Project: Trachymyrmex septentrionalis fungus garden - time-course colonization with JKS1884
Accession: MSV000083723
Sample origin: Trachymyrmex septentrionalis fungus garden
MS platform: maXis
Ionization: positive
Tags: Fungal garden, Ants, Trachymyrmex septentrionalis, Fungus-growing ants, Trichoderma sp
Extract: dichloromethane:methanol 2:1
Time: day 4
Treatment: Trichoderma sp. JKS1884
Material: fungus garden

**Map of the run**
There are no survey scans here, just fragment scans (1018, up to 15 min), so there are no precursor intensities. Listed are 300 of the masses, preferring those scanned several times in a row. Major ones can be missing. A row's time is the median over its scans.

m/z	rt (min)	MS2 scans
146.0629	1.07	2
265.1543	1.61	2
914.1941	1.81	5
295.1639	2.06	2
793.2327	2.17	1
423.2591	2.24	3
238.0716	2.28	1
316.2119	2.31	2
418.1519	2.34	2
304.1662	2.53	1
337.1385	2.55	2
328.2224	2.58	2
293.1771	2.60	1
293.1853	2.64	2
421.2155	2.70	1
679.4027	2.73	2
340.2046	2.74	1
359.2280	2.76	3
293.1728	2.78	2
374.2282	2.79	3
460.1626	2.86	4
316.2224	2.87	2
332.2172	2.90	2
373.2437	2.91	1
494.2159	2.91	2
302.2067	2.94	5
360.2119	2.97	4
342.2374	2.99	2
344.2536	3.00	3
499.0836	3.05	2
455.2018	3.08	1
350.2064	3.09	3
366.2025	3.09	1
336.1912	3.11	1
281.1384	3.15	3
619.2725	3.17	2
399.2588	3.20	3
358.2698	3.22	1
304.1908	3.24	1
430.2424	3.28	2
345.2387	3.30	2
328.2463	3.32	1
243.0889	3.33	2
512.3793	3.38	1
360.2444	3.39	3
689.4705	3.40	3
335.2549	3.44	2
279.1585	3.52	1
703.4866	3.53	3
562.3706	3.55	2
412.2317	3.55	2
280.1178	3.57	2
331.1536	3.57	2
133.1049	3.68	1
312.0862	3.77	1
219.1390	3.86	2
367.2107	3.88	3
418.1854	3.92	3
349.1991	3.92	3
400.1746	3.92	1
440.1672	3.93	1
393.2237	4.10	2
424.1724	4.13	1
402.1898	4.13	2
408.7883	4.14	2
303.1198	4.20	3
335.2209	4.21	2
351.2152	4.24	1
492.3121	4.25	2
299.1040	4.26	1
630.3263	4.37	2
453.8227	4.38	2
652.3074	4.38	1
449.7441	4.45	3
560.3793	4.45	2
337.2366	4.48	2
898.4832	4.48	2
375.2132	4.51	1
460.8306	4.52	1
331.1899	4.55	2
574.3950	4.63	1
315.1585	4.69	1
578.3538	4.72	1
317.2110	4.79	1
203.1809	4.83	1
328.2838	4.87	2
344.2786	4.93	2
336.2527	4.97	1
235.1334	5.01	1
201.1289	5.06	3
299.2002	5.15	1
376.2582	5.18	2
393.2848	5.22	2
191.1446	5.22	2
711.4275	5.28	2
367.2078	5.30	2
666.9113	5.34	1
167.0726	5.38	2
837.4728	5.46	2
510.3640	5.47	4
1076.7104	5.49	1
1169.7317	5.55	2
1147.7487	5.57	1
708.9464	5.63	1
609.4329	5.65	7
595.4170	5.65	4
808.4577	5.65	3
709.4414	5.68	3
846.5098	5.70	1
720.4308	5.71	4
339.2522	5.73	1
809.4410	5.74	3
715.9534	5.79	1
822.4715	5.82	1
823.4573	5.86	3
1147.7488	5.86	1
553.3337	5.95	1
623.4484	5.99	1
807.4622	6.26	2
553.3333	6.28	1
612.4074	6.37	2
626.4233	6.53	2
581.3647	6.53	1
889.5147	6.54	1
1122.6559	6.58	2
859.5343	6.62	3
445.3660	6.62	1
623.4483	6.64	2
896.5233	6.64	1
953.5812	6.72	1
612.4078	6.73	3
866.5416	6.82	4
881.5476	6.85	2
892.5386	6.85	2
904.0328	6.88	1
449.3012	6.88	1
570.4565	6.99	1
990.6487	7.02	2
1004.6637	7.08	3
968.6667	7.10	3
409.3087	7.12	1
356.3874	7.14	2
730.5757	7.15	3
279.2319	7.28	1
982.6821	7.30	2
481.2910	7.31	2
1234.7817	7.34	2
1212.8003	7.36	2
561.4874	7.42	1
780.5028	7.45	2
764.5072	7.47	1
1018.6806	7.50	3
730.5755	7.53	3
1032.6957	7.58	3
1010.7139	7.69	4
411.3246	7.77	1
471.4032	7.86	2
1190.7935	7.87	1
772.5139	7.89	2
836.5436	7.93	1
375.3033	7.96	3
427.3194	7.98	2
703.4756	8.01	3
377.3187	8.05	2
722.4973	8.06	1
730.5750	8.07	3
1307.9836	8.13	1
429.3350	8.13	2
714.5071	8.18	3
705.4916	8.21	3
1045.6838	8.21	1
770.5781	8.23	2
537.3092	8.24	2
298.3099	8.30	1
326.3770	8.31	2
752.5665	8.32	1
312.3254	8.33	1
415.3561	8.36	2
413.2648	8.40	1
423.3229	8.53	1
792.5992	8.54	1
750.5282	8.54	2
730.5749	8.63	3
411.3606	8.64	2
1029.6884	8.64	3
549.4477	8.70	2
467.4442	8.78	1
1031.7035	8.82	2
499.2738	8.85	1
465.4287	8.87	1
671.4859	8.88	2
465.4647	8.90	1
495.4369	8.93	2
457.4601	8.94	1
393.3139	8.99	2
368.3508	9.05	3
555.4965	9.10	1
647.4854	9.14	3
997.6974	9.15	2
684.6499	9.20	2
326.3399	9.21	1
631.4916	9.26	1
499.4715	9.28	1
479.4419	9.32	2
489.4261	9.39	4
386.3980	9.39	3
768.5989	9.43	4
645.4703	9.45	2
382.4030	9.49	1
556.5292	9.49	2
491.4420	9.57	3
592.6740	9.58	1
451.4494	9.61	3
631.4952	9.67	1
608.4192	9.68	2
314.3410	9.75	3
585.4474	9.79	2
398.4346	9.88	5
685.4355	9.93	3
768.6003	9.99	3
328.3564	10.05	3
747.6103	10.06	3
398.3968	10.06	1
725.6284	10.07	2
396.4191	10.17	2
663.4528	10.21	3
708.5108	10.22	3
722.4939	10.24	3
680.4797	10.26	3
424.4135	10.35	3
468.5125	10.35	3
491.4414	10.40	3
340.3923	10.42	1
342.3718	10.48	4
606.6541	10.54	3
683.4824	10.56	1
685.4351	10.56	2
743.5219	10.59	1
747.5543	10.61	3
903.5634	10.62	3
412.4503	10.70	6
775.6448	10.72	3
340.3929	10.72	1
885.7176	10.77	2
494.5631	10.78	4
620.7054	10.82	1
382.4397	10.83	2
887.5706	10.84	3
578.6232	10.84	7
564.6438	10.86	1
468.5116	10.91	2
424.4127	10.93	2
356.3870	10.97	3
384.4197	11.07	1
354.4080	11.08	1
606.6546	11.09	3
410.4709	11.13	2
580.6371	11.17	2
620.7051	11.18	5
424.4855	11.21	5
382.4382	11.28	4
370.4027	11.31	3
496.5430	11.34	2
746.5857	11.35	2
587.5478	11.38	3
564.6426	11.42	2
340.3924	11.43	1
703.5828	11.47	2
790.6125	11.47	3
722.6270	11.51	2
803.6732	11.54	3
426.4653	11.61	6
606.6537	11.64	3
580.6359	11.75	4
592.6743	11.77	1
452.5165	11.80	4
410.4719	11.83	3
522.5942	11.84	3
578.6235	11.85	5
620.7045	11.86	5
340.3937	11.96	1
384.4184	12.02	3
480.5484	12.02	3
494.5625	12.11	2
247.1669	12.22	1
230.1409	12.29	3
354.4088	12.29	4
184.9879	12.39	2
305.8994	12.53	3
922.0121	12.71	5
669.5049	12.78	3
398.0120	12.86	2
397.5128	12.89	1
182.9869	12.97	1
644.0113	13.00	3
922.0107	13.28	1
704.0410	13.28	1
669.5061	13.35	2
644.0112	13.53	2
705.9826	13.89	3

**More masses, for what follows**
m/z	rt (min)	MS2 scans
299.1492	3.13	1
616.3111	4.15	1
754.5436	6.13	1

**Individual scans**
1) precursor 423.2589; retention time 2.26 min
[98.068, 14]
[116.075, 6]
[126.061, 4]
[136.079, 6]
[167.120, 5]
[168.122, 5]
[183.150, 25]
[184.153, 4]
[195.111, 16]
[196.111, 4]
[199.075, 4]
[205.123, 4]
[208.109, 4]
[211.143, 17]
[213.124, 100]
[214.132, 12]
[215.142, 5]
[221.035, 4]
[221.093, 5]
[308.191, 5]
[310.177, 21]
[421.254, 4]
C21H35N4O5+; most likely C21H34N4O5 as [M+H]+. No structure assigned. Likely class: Polypeptides.
Assigned peaks: m/z 183.150 C10H19N2O+; m/z 205.123 C13H17O2+; m/z 208.109 C10H14N3O2+; m/z 213.124 C10H17N2O3+; m/z 221.093 C11H13N2O3+; m/z 310.177 C15H24N3O4+
Possible structures for C21H34N4O5 [M+H]+ (probability): CC(C)CC(N)C(=O)N1CCCC1C(=O)N1CCCC1C(=O)N1CCCC1C(=O)O (in silico), p=0.10; CCC(C)C(N)C(=O)N1CCCC1C(=O)N1CCCC1C(=O)N1CCCC1C(=O)O (in silico), p=0.09; something else, p=0.81

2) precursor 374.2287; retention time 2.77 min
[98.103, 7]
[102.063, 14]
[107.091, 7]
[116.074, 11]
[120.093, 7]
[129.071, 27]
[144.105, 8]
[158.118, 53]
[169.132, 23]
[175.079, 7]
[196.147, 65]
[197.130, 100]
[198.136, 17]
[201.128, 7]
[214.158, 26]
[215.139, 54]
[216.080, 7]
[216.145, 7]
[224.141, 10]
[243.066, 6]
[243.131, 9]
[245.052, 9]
C17H32N3O6+; most likely C17H31N3O6 as [M+H]+. No structure assigned.
Assigned peaks: m/z 129.071 C10H9+; m/z 158.118 C8H16NO2+; m/z 197.130 C10H17N2O2+; m/z 201.128 C14H17O+; m/z 215.139 C10H19N2O3+; m/z 224.141 C11H18N3O2+

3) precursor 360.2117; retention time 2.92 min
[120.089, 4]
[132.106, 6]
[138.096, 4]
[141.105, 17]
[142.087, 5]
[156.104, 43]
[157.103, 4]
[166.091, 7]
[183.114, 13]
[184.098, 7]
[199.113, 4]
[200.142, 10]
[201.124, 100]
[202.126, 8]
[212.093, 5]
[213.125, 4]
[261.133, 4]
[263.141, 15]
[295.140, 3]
C16H30N3O6+; most likely C16H29N3O6 as [M+H]+. No structure assigned.
Assigned peaks: m/z 142.087 C7H12NO2+; m/z 183.114 C9H15N2O2+; m/z 184.098 C9H14NO3+; m/z 201.124 C9H17N2O3+; m/z 212.093 C10H14NO4+; m/z 213.125 C10H17N2O3+; m/z 263.141 C14H19N2O3+

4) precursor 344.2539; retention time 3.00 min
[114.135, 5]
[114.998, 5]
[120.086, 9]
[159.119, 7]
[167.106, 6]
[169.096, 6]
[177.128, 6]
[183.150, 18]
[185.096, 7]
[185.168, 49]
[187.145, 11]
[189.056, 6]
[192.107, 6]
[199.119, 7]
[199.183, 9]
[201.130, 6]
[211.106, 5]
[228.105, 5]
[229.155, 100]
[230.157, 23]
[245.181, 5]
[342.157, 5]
C17H34N3O4+; most likely C17H33N3O4 as [M+H]+. No structure assigned. This scan alone may not settle the call.
Assigned peaks: m/z 177.128 C12H17O+; m/z 183.150 C10H19N2O+; m/z 185.096 C13H13O+; m/z 187.145 C9H19N2O2+; m/z 189.056 C11H9O3+; m/z 229.155 C11H21N2O3+
Possible structures for C17H33N3O4 [M+H]+ (probability): Val-Ile-Ile, CCC(C)C(NC(=O)C(NC(=O)C(N)C(C)C)C(C)CC)C(=O)O, p=0.24; Val-Leu-Ile, CCC(C)C(NC(=O)C(CC(C)C)NC(=O)C(N)C(C)C)C(=O)O, p=0.07; Ile-Val-Ile, CCC(C)C(N)C(=O)NC(C(=O)NC(C(=O)O)C(C)CC)C(C)C, p=0.05; Val-Ile-Leu, CCC(C)C(NC(=O)C(N)C(C)C)C(=O)NC(CC(C)C)C(=O)O, p=0.04; something else, p=0.60

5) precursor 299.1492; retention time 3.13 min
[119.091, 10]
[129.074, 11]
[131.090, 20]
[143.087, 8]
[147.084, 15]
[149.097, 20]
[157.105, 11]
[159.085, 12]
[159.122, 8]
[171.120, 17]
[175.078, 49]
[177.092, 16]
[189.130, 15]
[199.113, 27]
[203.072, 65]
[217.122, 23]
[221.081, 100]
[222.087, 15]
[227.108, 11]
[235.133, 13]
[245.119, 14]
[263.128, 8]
Putatively Hydroheptilidic-acid (C15H22O6, [M+H]+): CC(C)C1CCC2(O)COC(=O)C2C1C=C(CO)C(=O)O. (Lipids and lipid-like molecules / Prenol lipids).
Assigned peaks: m/z 143.087 C11H11+; m/z 149.097 C10H13O+; m/z 177.092 C11H13O2+; m/z 199.113 C14H15O+; m/z 203.072 C12H11O3+; m/z 221.081 C12H13O4+; m/z 227.108 C15H15O2+; m/z 235.133 C14H19O3+ (loss of CH2O2 + H2O); m/z 245.119 C15H17O3+ (loss of 3 H2O); m/z 263.128 C15H19O4+ (loss of 2 H2O)

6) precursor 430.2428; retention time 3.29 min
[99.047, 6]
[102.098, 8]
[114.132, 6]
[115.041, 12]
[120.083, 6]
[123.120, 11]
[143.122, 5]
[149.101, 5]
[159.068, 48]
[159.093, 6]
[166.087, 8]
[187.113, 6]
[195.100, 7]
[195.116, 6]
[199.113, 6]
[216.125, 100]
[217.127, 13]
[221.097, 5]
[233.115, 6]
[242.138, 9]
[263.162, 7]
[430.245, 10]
Likely COC(=O)CCC(=O)OCCN1C(C)(C)CC(OC(=O)CCC(=O)OC)CC1(C)C (C21H35NO8, [M+H]+). This scan alone may not settle the call.
Assigned peaks: m/z 159.068 C10H9NO+•; m/z 166.087 C9H12NO2+; m/z 187.113 C13H15O+; m/z 199.113 C14H15O+; m/z 216.125 C10H18NO4+; m/z 221.097 C16H13O+; m/z 242.138 C12H20NO4+; m/z 430.245 C21H36NO8+ precursor
Possible structures for C21H35NO8 [M+H]+ (probability): COC(=O)CCC(=O)OCCN1C(C)(C)CC(OC(=O)CCC(=O)OC)CC1(C)C, p=0.73; something else, p=0.27

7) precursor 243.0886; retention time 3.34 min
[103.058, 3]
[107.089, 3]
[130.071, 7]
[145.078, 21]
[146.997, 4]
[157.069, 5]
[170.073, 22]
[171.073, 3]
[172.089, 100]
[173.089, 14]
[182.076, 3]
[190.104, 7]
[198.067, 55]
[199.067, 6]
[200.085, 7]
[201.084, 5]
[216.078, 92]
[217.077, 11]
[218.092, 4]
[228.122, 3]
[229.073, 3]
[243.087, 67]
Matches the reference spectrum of lumichrome. Formula C12H10N4O2, ion [M+H]+, structure Cc1cc2nc3nc(O)nc(O)c3nc2cc1C. Isomers are not excluded. Compound class: Organoheterocyclic compounds > Pteridines and derivatives.
Assigned peaks: m/z 145.078 C9H9N2+ (loss of C3H2N2O2); m/z 198.067 C11H8N3O+ (loss of CH3NO); m/z 216.078 C11H10N3O2+ (loss of HCN); m/z 243.087 C12H11N4O2+ precursor

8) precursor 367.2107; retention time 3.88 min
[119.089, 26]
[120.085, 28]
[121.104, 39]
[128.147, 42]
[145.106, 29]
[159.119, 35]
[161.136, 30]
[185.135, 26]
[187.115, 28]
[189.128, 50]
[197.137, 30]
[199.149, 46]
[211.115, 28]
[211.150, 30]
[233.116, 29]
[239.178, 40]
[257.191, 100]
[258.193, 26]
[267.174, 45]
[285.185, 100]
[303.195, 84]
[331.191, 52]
C20H31O6+; most likely C20H30O6 as [M+H]+. No structure assigned. Much of the strong signal is not assigned to this ion.

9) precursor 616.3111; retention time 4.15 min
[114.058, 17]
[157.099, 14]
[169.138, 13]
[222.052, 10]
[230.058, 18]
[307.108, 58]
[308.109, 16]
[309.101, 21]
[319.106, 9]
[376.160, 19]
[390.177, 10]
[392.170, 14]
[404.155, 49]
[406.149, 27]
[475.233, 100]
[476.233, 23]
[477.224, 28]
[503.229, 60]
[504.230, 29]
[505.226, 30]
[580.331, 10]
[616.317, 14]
[M+H]+ of C28H46ClN5O8; a weak lead is CC(C)C1NC(=O)C2CCCN2C(=O)C(CC(O)CCl)OC(=O)CCNC(=O)C(C)N(C)C(=O)C(C(C)C)N(C)C1=O or something close to it. Likely class: Peptidomimetics.
Assigned peaks: m/z 157.099 C7H13N2O2+; m/z 222.052 C9H8N3O4+; m/z 376.160 C11H27ClN5O7+; m/z 390.177 C12H29ClN5O7+; m/z 404.155 C12H27ClN5O8+; m/z 406.149 C15H25ClN5O6+; m/z 475.233 C21H36ClN4O6+; m/z 477.224 C23H38ClO8+; m/z 503.229 C22H36ClN4O7+; m/z 505.226 C25H34ClN4O5+; m/z 616.317 C28H47ClN5O8+ precursor
Possible structures for C28H46ClN5O8 [M+H]+ (probability): CC(C)C1NC(=O)C2CCCN2C(=O)C(CC(O)CCl)OC(=O)CCNC(=O)C(C)N(C)C(=O)C(C(C)C)N(C)C1=O, p=0.35; something else, p=0.65

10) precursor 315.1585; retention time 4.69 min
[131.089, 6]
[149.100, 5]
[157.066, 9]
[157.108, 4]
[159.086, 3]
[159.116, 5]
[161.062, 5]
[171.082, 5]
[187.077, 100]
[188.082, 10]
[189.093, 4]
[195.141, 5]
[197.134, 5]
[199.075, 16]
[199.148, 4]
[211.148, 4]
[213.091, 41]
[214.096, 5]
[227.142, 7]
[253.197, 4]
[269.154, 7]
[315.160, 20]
[M+H]+ of C19H22O4; best candidate, uncertain: CC(=O)c1ccc2c(c1)C(=O)CC1C(C)(C(=O)O)CCCC21C. Likely class: Prenol lipids.
Assigned peaks: m/z 157.066 C11H9O+; m/z 161.062 C10H9O2+; m/z 171.082 C12H11O+; m/z 187.077 C12H11O2+; m/z 197.134 C15H17+; m/z 213.091 C14H13O2+; m/z 269.154 C18H21O2+ (loss of CH2O2); m/z 315.160 C19H23O4+ precursor
Possible structures for C19H22O4 [M+H]+ (probability): CC(=O)c1ccc2c(c1)C(=O)CC1C(C)(C(=O)O)CCCC21C, p=0.57; something else, p=0.43

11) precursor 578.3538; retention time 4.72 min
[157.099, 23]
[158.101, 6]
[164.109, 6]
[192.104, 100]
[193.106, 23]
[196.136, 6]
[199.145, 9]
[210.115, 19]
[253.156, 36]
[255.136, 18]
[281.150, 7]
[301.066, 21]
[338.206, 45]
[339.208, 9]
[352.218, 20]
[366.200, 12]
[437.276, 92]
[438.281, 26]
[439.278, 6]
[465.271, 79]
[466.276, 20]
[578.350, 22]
Likely destruxin A, C=CCC1OC(=O)CCNC(=O)C(C)N(C)C(=O)C(C(C)C)N(C)C(=O)C(C(C)CC)NC(=O)C2CCCN2C1=O or a close isomer (C29H47N5O7, [M+H]+). Likely class: Peptidomimetics.
Assigned peaks: m/z 157.099 C7H13N2O2+; m/z 164.109 C10H14NO+; m/z 192.104 C11H14NO2+; m/z 199.145 C10H19N2O2+; m/z 210.115 C14H14N2+•; m/z 253.156 C13H21N2O3+; m/z 255.136 C12H19N2O4+; m/z 366.200 C13H28N5O7+; m/z 437.276 C22H37N4O5+; m/z 465.271 C23H37N4O6+

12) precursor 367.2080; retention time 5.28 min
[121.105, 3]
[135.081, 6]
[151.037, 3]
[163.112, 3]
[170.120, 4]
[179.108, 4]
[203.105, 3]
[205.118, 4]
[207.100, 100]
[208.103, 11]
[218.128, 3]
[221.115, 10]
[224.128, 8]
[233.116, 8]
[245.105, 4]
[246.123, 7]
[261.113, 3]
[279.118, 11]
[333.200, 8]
Tentatively the lipid FA 18:2;O4 (C18H32O6, [M+Na]+).
Assigned peaks: m/z 135.081 C9H11O+; m/z 179.108 C11H15O2+; m/z 207.100 C10H16NaO3+; m/z 221.115 C11H18NaO3+; m/z 233.116 C12H18NaO3+

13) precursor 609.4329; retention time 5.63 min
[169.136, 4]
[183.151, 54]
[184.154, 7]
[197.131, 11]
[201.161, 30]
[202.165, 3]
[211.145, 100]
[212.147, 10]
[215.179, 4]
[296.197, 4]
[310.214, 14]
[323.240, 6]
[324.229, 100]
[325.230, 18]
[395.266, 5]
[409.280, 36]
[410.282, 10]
C31H57N6O6+; most likely C31H56N6O6 as [M+H]+. No structure assigned.
Assigned peaks: m/z 183.151 C10H19N2O+; m/z 197.131 C10H17N2O2+; m/z 201.161 C10H21N2O2+; m/z 211.145 C11H19N2O2+; m/z 310.214 C16H28N3O3+; m/z 324.229 C17H30N3O3+; m/z 409.280 C16H37N6O6+
Possible structures for C31H56N6O6 [M+H]+ (probability): CCC(C)C(NC(=O)C1CCCN1)C(=O)NC(CC(C)C)C(=O)NC(C)(C)C(=O)N1CCCC1C(=O)NC(CO)C(C)C, p=0.13; something else, p=0.87

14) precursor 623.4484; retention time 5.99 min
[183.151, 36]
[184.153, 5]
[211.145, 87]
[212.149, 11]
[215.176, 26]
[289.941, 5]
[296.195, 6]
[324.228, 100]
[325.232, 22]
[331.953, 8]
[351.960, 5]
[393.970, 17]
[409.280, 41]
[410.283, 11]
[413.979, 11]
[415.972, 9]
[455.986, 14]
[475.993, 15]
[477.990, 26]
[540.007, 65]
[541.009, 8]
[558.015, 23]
[M+H]+ of C32H58N6O6; a weak lead is CCC(C)C(NC(=O)C1CCCN1)C(=O)NC(CC(C)C)C(=O)NC(C)(C)C(=O)N1CCCC1C(=O)NC(CO)CC(C)C or something close to it.
Assigned peaks: m/z 183.151 C10H19N2O+; m/z 211.145 C11H19N2O2+; m/z 215.176 C11H23N2O2+; m/z 296.195 C10H26N5O5+
Possible structures for C32H58N6O6 [M+H]+ (probability): CCC(C)C(NC(=O)C1CCCN1)C(=O)NC(CC(C)C)C(=O)NC(C)(C)C(=O)N1CCCC1C(=O)NC(CO)CC(C)C, p=0.20; something else, p=0.80

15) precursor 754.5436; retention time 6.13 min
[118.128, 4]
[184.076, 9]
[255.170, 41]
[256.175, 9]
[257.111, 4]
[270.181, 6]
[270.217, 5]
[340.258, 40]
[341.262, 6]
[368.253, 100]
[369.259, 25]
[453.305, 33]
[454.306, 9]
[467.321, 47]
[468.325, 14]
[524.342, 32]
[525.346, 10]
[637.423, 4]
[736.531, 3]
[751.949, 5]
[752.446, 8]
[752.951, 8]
[M+H]+ of C38H71N7O8; a weak lead is Hypocrin NPDG C, CCCCCCCC(=O)NC(C)(C)C(=O)NCC(=O)NC(CC(C)C)C(=O)NC(C)(C)C(=O)NCC(=O)NC(C(=O)NC(CO)CC(C)C)C(C)CC or something close to it. Likely class: Polypeptides.
Assigned peaks: m/z 184.076 C12H10NO+; m/z 257.111 C6H17N4O7+; m/z 340.258 C13H34N5O5+; m/z 368.253 C14H34N5O6+; m/z 453.305 C18H41N6O7+; m/z 467.321 C19H43N6O7+; m/z 524.342 C21H46N7O8+

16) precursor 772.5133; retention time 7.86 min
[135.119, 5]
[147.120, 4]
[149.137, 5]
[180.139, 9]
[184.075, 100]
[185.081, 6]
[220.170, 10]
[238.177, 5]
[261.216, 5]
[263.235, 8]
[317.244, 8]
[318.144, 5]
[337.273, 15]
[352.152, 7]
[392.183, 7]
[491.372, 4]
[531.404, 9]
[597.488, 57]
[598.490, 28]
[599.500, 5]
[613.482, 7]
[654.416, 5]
Probably PS 35:3, C41H74NO10P, as [M+H]+.
Assigned peaks: m/z 180.139 C11H18NO+; m/z 184.075 C5H15NO4P+; m/z 220.170 C14H22NO+; m/z 337.273 C21H37O3+; m/z 352.152 C14H27NO7P+; m/z 531.404 C33H55O5+; m/z 654.416 C35H61NO8P+

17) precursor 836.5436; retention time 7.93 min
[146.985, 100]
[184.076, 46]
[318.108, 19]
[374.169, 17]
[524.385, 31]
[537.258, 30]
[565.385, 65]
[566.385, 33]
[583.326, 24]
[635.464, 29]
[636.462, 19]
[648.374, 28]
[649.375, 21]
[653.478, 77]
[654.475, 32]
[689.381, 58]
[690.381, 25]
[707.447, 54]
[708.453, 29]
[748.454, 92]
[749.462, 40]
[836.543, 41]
Tentatively the lipid PC 36:4;O2 (C44H80NO10P, [M+Na]+).
Assigned peaks: m/z 146.985 C4H4O4P+; m/z 184.076 C12H10NO+; m/z 565.385 C27H59NaO8P+; m/z 649.375 C33H57NNaO8P+•; m/z 748.454 C39H68NNaO9P+ (loss of C5H12O); m/z 749.462 C39H69NNaO9P+•; m/z 836.543 C44H80NNaO10P+ precursor

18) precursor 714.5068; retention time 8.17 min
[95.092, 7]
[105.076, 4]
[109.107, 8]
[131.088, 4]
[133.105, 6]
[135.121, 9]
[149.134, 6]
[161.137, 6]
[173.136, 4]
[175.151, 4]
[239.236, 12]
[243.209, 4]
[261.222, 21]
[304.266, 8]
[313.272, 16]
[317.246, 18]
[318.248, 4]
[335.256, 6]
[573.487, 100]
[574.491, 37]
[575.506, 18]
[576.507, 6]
Lipid: PE 34:3 (C39H72NO8P, [M+H]+). Sum composition; the individual chains are not resolved.
Assigned peaks: m/z 149.134 C11H17+; m/z 261.222 C18H29O+; m/z 304.266 C20H34NO+; m/z 573.487 C37H65O4+; m/z 575.506 C37H67O4+

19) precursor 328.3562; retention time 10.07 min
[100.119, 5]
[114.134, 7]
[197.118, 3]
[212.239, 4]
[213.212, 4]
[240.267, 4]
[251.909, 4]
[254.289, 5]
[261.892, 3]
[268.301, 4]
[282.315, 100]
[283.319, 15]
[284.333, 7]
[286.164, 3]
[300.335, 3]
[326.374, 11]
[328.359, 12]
C21H46NO+; most likely C21H45NO as [M+H]+. No structure assigned. This scan alone may not settle the call.
Assigned peaks: m/z 212.239 C14H30N+; m/z 268.301 C18H38N+ (loss of C3H8O); m/z 282.315 C19H40N+ (loss of C2H6O); m/z 284.333 C19H42N+ (loss of C2H4O); m/z 328.359 C21H46NO+ precursor

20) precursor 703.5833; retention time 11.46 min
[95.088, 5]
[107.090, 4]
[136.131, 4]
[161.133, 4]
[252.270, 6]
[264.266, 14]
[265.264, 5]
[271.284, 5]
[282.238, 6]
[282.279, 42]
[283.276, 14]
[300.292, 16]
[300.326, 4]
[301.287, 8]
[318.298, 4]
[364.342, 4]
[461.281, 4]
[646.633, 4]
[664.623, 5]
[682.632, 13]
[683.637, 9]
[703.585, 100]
Probably HexCer 33:1;O2, C39H75NO8, as [M+NH4]+.
Assigned peaks: m/z 161.133 C12H17+; m/z 252.270 C17H34N+; m/z 265.264 C17H33N2+; m/z 282.238 C21H30+•; m/z 282.279 C18H36NO+; m/z 283.276 C17H35N2O+; m/z 300.292 C18H38NO2+; m/z 300.326 C19H42NO+; m/z 301.287 C17H37N2O2+; m/z 703.585 C39H79N2O8+ precursor

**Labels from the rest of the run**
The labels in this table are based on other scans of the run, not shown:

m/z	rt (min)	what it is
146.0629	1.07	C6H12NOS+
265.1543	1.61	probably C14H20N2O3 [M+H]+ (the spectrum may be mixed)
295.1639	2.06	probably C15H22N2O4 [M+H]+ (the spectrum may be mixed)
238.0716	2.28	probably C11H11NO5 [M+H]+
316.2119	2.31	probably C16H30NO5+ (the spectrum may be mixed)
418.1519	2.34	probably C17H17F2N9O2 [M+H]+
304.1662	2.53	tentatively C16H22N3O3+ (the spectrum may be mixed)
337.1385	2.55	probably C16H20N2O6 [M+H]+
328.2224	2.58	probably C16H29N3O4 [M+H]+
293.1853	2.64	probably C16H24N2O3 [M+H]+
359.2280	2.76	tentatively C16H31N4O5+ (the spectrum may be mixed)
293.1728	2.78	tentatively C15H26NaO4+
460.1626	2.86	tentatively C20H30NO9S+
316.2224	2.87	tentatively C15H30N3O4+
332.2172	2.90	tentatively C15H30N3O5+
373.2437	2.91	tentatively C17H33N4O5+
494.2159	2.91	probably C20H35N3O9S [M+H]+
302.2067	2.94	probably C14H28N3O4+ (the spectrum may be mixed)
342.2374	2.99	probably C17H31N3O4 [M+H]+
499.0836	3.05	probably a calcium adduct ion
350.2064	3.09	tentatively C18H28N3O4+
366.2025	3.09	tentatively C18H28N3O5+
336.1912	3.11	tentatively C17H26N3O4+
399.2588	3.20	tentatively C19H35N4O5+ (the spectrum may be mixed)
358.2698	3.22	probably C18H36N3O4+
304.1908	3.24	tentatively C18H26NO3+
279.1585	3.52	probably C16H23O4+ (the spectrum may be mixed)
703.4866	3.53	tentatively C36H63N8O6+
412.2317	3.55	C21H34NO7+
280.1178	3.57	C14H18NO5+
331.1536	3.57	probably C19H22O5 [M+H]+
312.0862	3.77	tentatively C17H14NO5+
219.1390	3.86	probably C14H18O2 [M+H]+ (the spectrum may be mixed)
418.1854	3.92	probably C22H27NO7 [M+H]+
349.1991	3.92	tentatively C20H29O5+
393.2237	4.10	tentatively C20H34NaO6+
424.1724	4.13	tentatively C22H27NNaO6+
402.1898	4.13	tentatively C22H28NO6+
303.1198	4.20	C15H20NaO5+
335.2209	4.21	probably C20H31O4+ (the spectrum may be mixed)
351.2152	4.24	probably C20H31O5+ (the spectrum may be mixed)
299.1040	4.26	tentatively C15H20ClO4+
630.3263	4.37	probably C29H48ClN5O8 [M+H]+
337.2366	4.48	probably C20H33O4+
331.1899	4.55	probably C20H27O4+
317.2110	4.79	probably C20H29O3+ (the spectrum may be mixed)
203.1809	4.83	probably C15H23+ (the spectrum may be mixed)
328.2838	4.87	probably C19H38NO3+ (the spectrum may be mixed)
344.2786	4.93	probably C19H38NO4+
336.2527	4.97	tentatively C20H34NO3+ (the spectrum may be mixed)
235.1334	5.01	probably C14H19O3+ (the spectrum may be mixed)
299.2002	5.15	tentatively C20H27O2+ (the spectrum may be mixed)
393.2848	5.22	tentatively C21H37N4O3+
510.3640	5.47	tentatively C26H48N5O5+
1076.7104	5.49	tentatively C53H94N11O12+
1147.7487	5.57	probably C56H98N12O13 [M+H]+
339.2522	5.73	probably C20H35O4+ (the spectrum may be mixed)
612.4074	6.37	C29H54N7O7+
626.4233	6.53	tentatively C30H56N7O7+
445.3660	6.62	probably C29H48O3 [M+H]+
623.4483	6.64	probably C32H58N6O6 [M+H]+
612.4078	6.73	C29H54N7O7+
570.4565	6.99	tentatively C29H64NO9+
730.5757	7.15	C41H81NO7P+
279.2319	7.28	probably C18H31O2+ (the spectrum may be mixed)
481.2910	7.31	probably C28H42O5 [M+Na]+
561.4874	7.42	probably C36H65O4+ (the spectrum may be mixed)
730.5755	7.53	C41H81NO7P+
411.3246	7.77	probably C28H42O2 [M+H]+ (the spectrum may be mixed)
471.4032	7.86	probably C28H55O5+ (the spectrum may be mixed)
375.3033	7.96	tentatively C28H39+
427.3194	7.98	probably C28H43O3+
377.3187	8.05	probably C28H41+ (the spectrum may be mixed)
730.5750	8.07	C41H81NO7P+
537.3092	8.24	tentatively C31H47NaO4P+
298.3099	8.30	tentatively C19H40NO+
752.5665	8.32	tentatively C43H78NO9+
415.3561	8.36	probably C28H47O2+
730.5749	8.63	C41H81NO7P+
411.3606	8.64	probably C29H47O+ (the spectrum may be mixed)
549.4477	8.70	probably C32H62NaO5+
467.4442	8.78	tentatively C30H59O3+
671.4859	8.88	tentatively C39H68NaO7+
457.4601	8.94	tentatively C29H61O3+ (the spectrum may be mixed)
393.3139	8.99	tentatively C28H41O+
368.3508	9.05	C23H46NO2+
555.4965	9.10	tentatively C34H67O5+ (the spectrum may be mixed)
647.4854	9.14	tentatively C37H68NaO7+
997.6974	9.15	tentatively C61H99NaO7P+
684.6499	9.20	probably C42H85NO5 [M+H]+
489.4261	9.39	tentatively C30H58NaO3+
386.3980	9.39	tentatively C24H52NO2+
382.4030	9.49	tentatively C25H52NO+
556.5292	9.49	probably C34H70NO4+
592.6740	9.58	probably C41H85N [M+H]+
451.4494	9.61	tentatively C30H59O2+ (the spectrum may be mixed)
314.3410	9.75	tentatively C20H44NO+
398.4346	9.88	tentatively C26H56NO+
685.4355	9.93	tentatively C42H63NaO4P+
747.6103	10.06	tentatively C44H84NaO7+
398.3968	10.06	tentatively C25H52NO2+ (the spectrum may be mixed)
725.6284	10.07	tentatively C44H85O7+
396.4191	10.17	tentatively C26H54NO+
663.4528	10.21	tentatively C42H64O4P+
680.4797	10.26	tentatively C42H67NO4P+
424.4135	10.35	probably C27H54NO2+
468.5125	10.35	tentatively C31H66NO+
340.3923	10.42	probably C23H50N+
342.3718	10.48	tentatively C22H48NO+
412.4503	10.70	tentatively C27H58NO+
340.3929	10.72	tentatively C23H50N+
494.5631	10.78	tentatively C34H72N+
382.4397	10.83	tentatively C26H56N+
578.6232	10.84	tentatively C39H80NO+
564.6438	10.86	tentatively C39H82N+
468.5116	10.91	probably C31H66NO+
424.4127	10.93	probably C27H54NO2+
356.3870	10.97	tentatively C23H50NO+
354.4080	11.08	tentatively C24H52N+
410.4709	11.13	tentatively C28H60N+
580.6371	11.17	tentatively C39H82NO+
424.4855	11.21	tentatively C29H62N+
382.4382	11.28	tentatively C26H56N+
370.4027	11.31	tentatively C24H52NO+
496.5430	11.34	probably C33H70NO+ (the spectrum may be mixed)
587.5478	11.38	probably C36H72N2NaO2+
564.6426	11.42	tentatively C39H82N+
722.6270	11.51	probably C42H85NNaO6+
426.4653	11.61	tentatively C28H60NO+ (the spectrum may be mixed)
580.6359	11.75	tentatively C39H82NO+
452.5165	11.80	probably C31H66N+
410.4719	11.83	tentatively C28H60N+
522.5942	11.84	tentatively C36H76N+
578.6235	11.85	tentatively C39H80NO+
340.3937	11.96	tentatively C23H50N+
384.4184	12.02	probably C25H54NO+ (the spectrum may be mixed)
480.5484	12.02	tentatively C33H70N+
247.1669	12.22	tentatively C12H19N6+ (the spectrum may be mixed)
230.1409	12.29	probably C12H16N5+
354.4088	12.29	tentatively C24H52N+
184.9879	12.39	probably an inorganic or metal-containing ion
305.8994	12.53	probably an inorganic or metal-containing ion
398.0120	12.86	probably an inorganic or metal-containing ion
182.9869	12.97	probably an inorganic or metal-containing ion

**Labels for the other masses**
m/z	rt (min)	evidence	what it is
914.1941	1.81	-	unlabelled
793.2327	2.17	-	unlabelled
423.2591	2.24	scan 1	probably C21H34N4O5 [M+H]+
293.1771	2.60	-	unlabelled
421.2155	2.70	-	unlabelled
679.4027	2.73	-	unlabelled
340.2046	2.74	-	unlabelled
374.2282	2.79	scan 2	probably C17H31N3O6 [M+H]+
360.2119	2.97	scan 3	probably C16H29N3O6 [M+H]+
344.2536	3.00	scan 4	probably C17H33N3O4 [M+H]+
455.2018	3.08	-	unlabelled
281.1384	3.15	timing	probably [M+H-H2O]+ of the molecule that gives 299.1492 (putatively Hydroheptilidic-acid)
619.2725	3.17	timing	probably [2M+Na]+ of the molecule that gives 299.1492 (putatively Hydroheptilidic-acid)
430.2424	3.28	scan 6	likely COC(=O)CCC(=O)OCCN1C(C)(C)CC(OC(=O)CCC(=O)OC)CC1(C)C, C21H35NO8 [M+H]+, usually a lab contaminant
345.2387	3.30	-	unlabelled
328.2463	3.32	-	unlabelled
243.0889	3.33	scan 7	putatively lumichrome, C12H10N4O2 [M+H]+
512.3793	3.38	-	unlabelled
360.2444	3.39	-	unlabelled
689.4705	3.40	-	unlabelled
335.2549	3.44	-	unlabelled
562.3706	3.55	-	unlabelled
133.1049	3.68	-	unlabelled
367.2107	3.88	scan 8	probably C20H30O6 [M+H]+ (the spectrum may be mixed)
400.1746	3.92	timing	probably [M+H-H2O]+ of the molecule that gives 418.1854 (C22H27NO7)
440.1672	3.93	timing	probably [M+Na]+ of the molecule that gives 418.1854 (C22H27NO7)
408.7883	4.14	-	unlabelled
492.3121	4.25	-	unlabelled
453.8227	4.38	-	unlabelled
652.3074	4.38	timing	probably [M+Na]+ of the molecule that gives 630.3263 (C29H48ClN5O8)
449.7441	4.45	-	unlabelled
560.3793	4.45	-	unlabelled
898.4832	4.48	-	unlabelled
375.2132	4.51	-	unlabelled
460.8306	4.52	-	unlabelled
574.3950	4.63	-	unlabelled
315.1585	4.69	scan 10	tentatively CC(=O)c1ccc2c(c1)C(=O)CC1C(C)(C(=O)O)CCCC21C, C19H22O4 [M+H]+
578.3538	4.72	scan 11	likely destruxin A or an isomer, C29H47N5O7 [M+H]+
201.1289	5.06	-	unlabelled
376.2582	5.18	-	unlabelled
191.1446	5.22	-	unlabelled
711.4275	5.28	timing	probably [2M+Na]+ of the molecule that gives 367.2078 (tentatively FA 18:2;O4)
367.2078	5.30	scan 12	tentatively FA 18:2;O4, C18H32O6 [M+Na]+
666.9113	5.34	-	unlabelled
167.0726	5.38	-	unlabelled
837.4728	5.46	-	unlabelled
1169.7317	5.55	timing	probably [M+Na]+ of the molecule that gives 1147.7487 (C56H98N12O13)
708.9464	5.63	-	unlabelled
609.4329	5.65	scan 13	probably C31H56N6O6 [M+H]+
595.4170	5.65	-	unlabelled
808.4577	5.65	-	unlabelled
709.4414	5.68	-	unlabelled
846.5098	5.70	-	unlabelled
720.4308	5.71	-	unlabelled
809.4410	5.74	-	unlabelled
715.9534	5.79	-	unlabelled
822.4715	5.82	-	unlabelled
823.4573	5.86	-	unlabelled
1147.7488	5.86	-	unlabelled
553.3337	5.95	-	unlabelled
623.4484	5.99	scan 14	tentatively CCC(C)C(NC(=O)C1CCCN1)C(=O)NC(CC(C)C)C(=O)NC(C)(C)C(=O)N1CCCC1C(=O)NC(CO)CC(C)C or an isomer, C32H58N6O6 [M+H]+
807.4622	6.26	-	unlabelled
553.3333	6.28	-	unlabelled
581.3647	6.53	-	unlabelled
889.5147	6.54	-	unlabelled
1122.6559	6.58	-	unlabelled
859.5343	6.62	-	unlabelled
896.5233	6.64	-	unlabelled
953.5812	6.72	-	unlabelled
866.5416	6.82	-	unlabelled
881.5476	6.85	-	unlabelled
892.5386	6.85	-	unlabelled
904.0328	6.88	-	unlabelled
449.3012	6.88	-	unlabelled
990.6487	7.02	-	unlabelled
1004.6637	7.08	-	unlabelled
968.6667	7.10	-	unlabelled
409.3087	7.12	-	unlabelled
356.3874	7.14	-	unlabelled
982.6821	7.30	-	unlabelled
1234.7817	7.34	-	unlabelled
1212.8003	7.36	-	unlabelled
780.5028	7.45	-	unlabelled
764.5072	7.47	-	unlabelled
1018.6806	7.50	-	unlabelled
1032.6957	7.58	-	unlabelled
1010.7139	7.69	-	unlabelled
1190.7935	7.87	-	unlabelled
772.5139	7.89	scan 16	likely PS 35:3, C41H74NO10P [M+H]+
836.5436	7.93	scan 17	tentatively PC 36:4;O2, C44H80NO10P [M+Na]+
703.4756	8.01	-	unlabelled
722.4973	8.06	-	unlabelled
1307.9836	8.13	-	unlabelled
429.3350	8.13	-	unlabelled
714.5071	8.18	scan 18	PE 34:3, C39H72NO8P [M+H]+
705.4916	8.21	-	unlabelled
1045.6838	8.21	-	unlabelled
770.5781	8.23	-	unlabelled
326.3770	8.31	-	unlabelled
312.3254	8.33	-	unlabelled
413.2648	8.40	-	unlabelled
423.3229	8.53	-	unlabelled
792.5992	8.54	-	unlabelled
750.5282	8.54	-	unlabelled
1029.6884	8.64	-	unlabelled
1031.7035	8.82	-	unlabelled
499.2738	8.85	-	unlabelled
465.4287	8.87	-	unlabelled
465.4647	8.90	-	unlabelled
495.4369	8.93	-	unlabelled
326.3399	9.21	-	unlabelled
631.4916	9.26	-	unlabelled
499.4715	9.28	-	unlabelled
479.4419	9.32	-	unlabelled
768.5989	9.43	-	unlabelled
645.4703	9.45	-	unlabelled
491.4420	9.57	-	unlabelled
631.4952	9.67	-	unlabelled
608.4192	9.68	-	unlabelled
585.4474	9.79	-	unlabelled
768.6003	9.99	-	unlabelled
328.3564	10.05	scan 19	probably C21H45NO [M+H]+
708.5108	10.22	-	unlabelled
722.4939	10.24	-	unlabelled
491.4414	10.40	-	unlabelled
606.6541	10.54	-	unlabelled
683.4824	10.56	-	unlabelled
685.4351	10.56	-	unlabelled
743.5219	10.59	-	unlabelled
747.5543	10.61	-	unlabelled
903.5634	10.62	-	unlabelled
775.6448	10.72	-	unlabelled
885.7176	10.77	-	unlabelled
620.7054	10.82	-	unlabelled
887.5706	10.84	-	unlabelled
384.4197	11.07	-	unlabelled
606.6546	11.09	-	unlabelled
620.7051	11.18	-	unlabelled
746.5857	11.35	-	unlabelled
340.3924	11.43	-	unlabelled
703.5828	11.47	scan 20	likely HexCer 33:1;O2, C39H75NO8 [M+NH4]+
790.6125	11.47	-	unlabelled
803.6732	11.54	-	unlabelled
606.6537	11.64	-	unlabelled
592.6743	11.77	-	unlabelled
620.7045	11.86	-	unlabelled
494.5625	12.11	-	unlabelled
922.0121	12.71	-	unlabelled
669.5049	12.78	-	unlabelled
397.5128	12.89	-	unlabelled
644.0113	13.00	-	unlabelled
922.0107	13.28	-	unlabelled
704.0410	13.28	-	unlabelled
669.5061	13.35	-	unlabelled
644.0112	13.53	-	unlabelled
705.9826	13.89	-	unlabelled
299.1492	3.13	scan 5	putatively Hydroheptilidic-acid, C15H22O6 [M+H]+
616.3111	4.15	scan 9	tentatively CC(C)C1NC(=O)C2CCCN2C(=O)C(CC(O)CCl)OC(=O)CCNC(=O)C(C)N(C)C(=O)C(C(C)C)N(C)C1=O or an isomer, C28H46ClN5O8 [M+H]+
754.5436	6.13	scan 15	tentatively Hypocrin NPDG C or an isomer, C38H71N7O8 [M+H]+

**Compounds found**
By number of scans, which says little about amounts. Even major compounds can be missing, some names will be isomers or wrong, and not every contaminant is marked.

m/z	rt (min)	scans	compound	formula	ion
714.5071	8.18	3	PE 34:3	C39H72NO8P	[M+H]+
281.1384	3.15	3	putatively Hydroheptilidic-acid	C15H22O6	probably [M+H-H2O]+
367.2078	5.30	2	tentatively FA 18:2;O4	C18H32O6	[M+Na]+
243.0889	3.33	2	putatively lumichrome	C12H10N4O2	[M+H]+
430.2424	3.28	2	likely COC(=O)CCC(=O)OCCN1C(C)(C)CC(OC(=O)CCC(=O)OC)CC1(C)C, usually a lab contaminant	C21H35NO8	[M+H]+
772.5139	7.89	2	likely PS 35:3	C41H74NO10P	[M+H]+
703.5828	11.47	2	likely HexCer 33:1;O2	C39H75NO8	[M+NH4]+
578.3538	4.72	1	likely destruxin A or an isomer	C29H47N5O7	[M+H]+
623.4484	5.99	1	tentatively CCC(C)C(NC(=O)C1CCCN1)C(=O)NC(CC(C)C)C(=O)NC(C)(C)C(=O)N1CCCC1C(=O)NC(CO)CC(C)C or an isomer	C32H58N6O6	[M+H]+
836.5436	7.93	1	tentatively PC 36:4;O2	C44H80NO10P	[M+Na]+
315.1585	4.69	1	tentatively CC(=O)c1ccc2c(c1)C(=O)CC1C(C)(C(=O)O)CCCC21C	C19H22O4	[M+H]+
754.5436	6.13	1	tentatively Hypocrin NPDG C or an isomer	C38H71N7O8	[M+H]+
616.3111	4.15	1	tentatively CC(C)C1NC(=O)C2CCCN2C(=O)C(CC(O)CCl)OC(=O)CCNC(=O)C(C)N(C)C(=O)C(C(C)C)N(C)C1=O or an isomer	C28H46ClN5O8	[M+H]+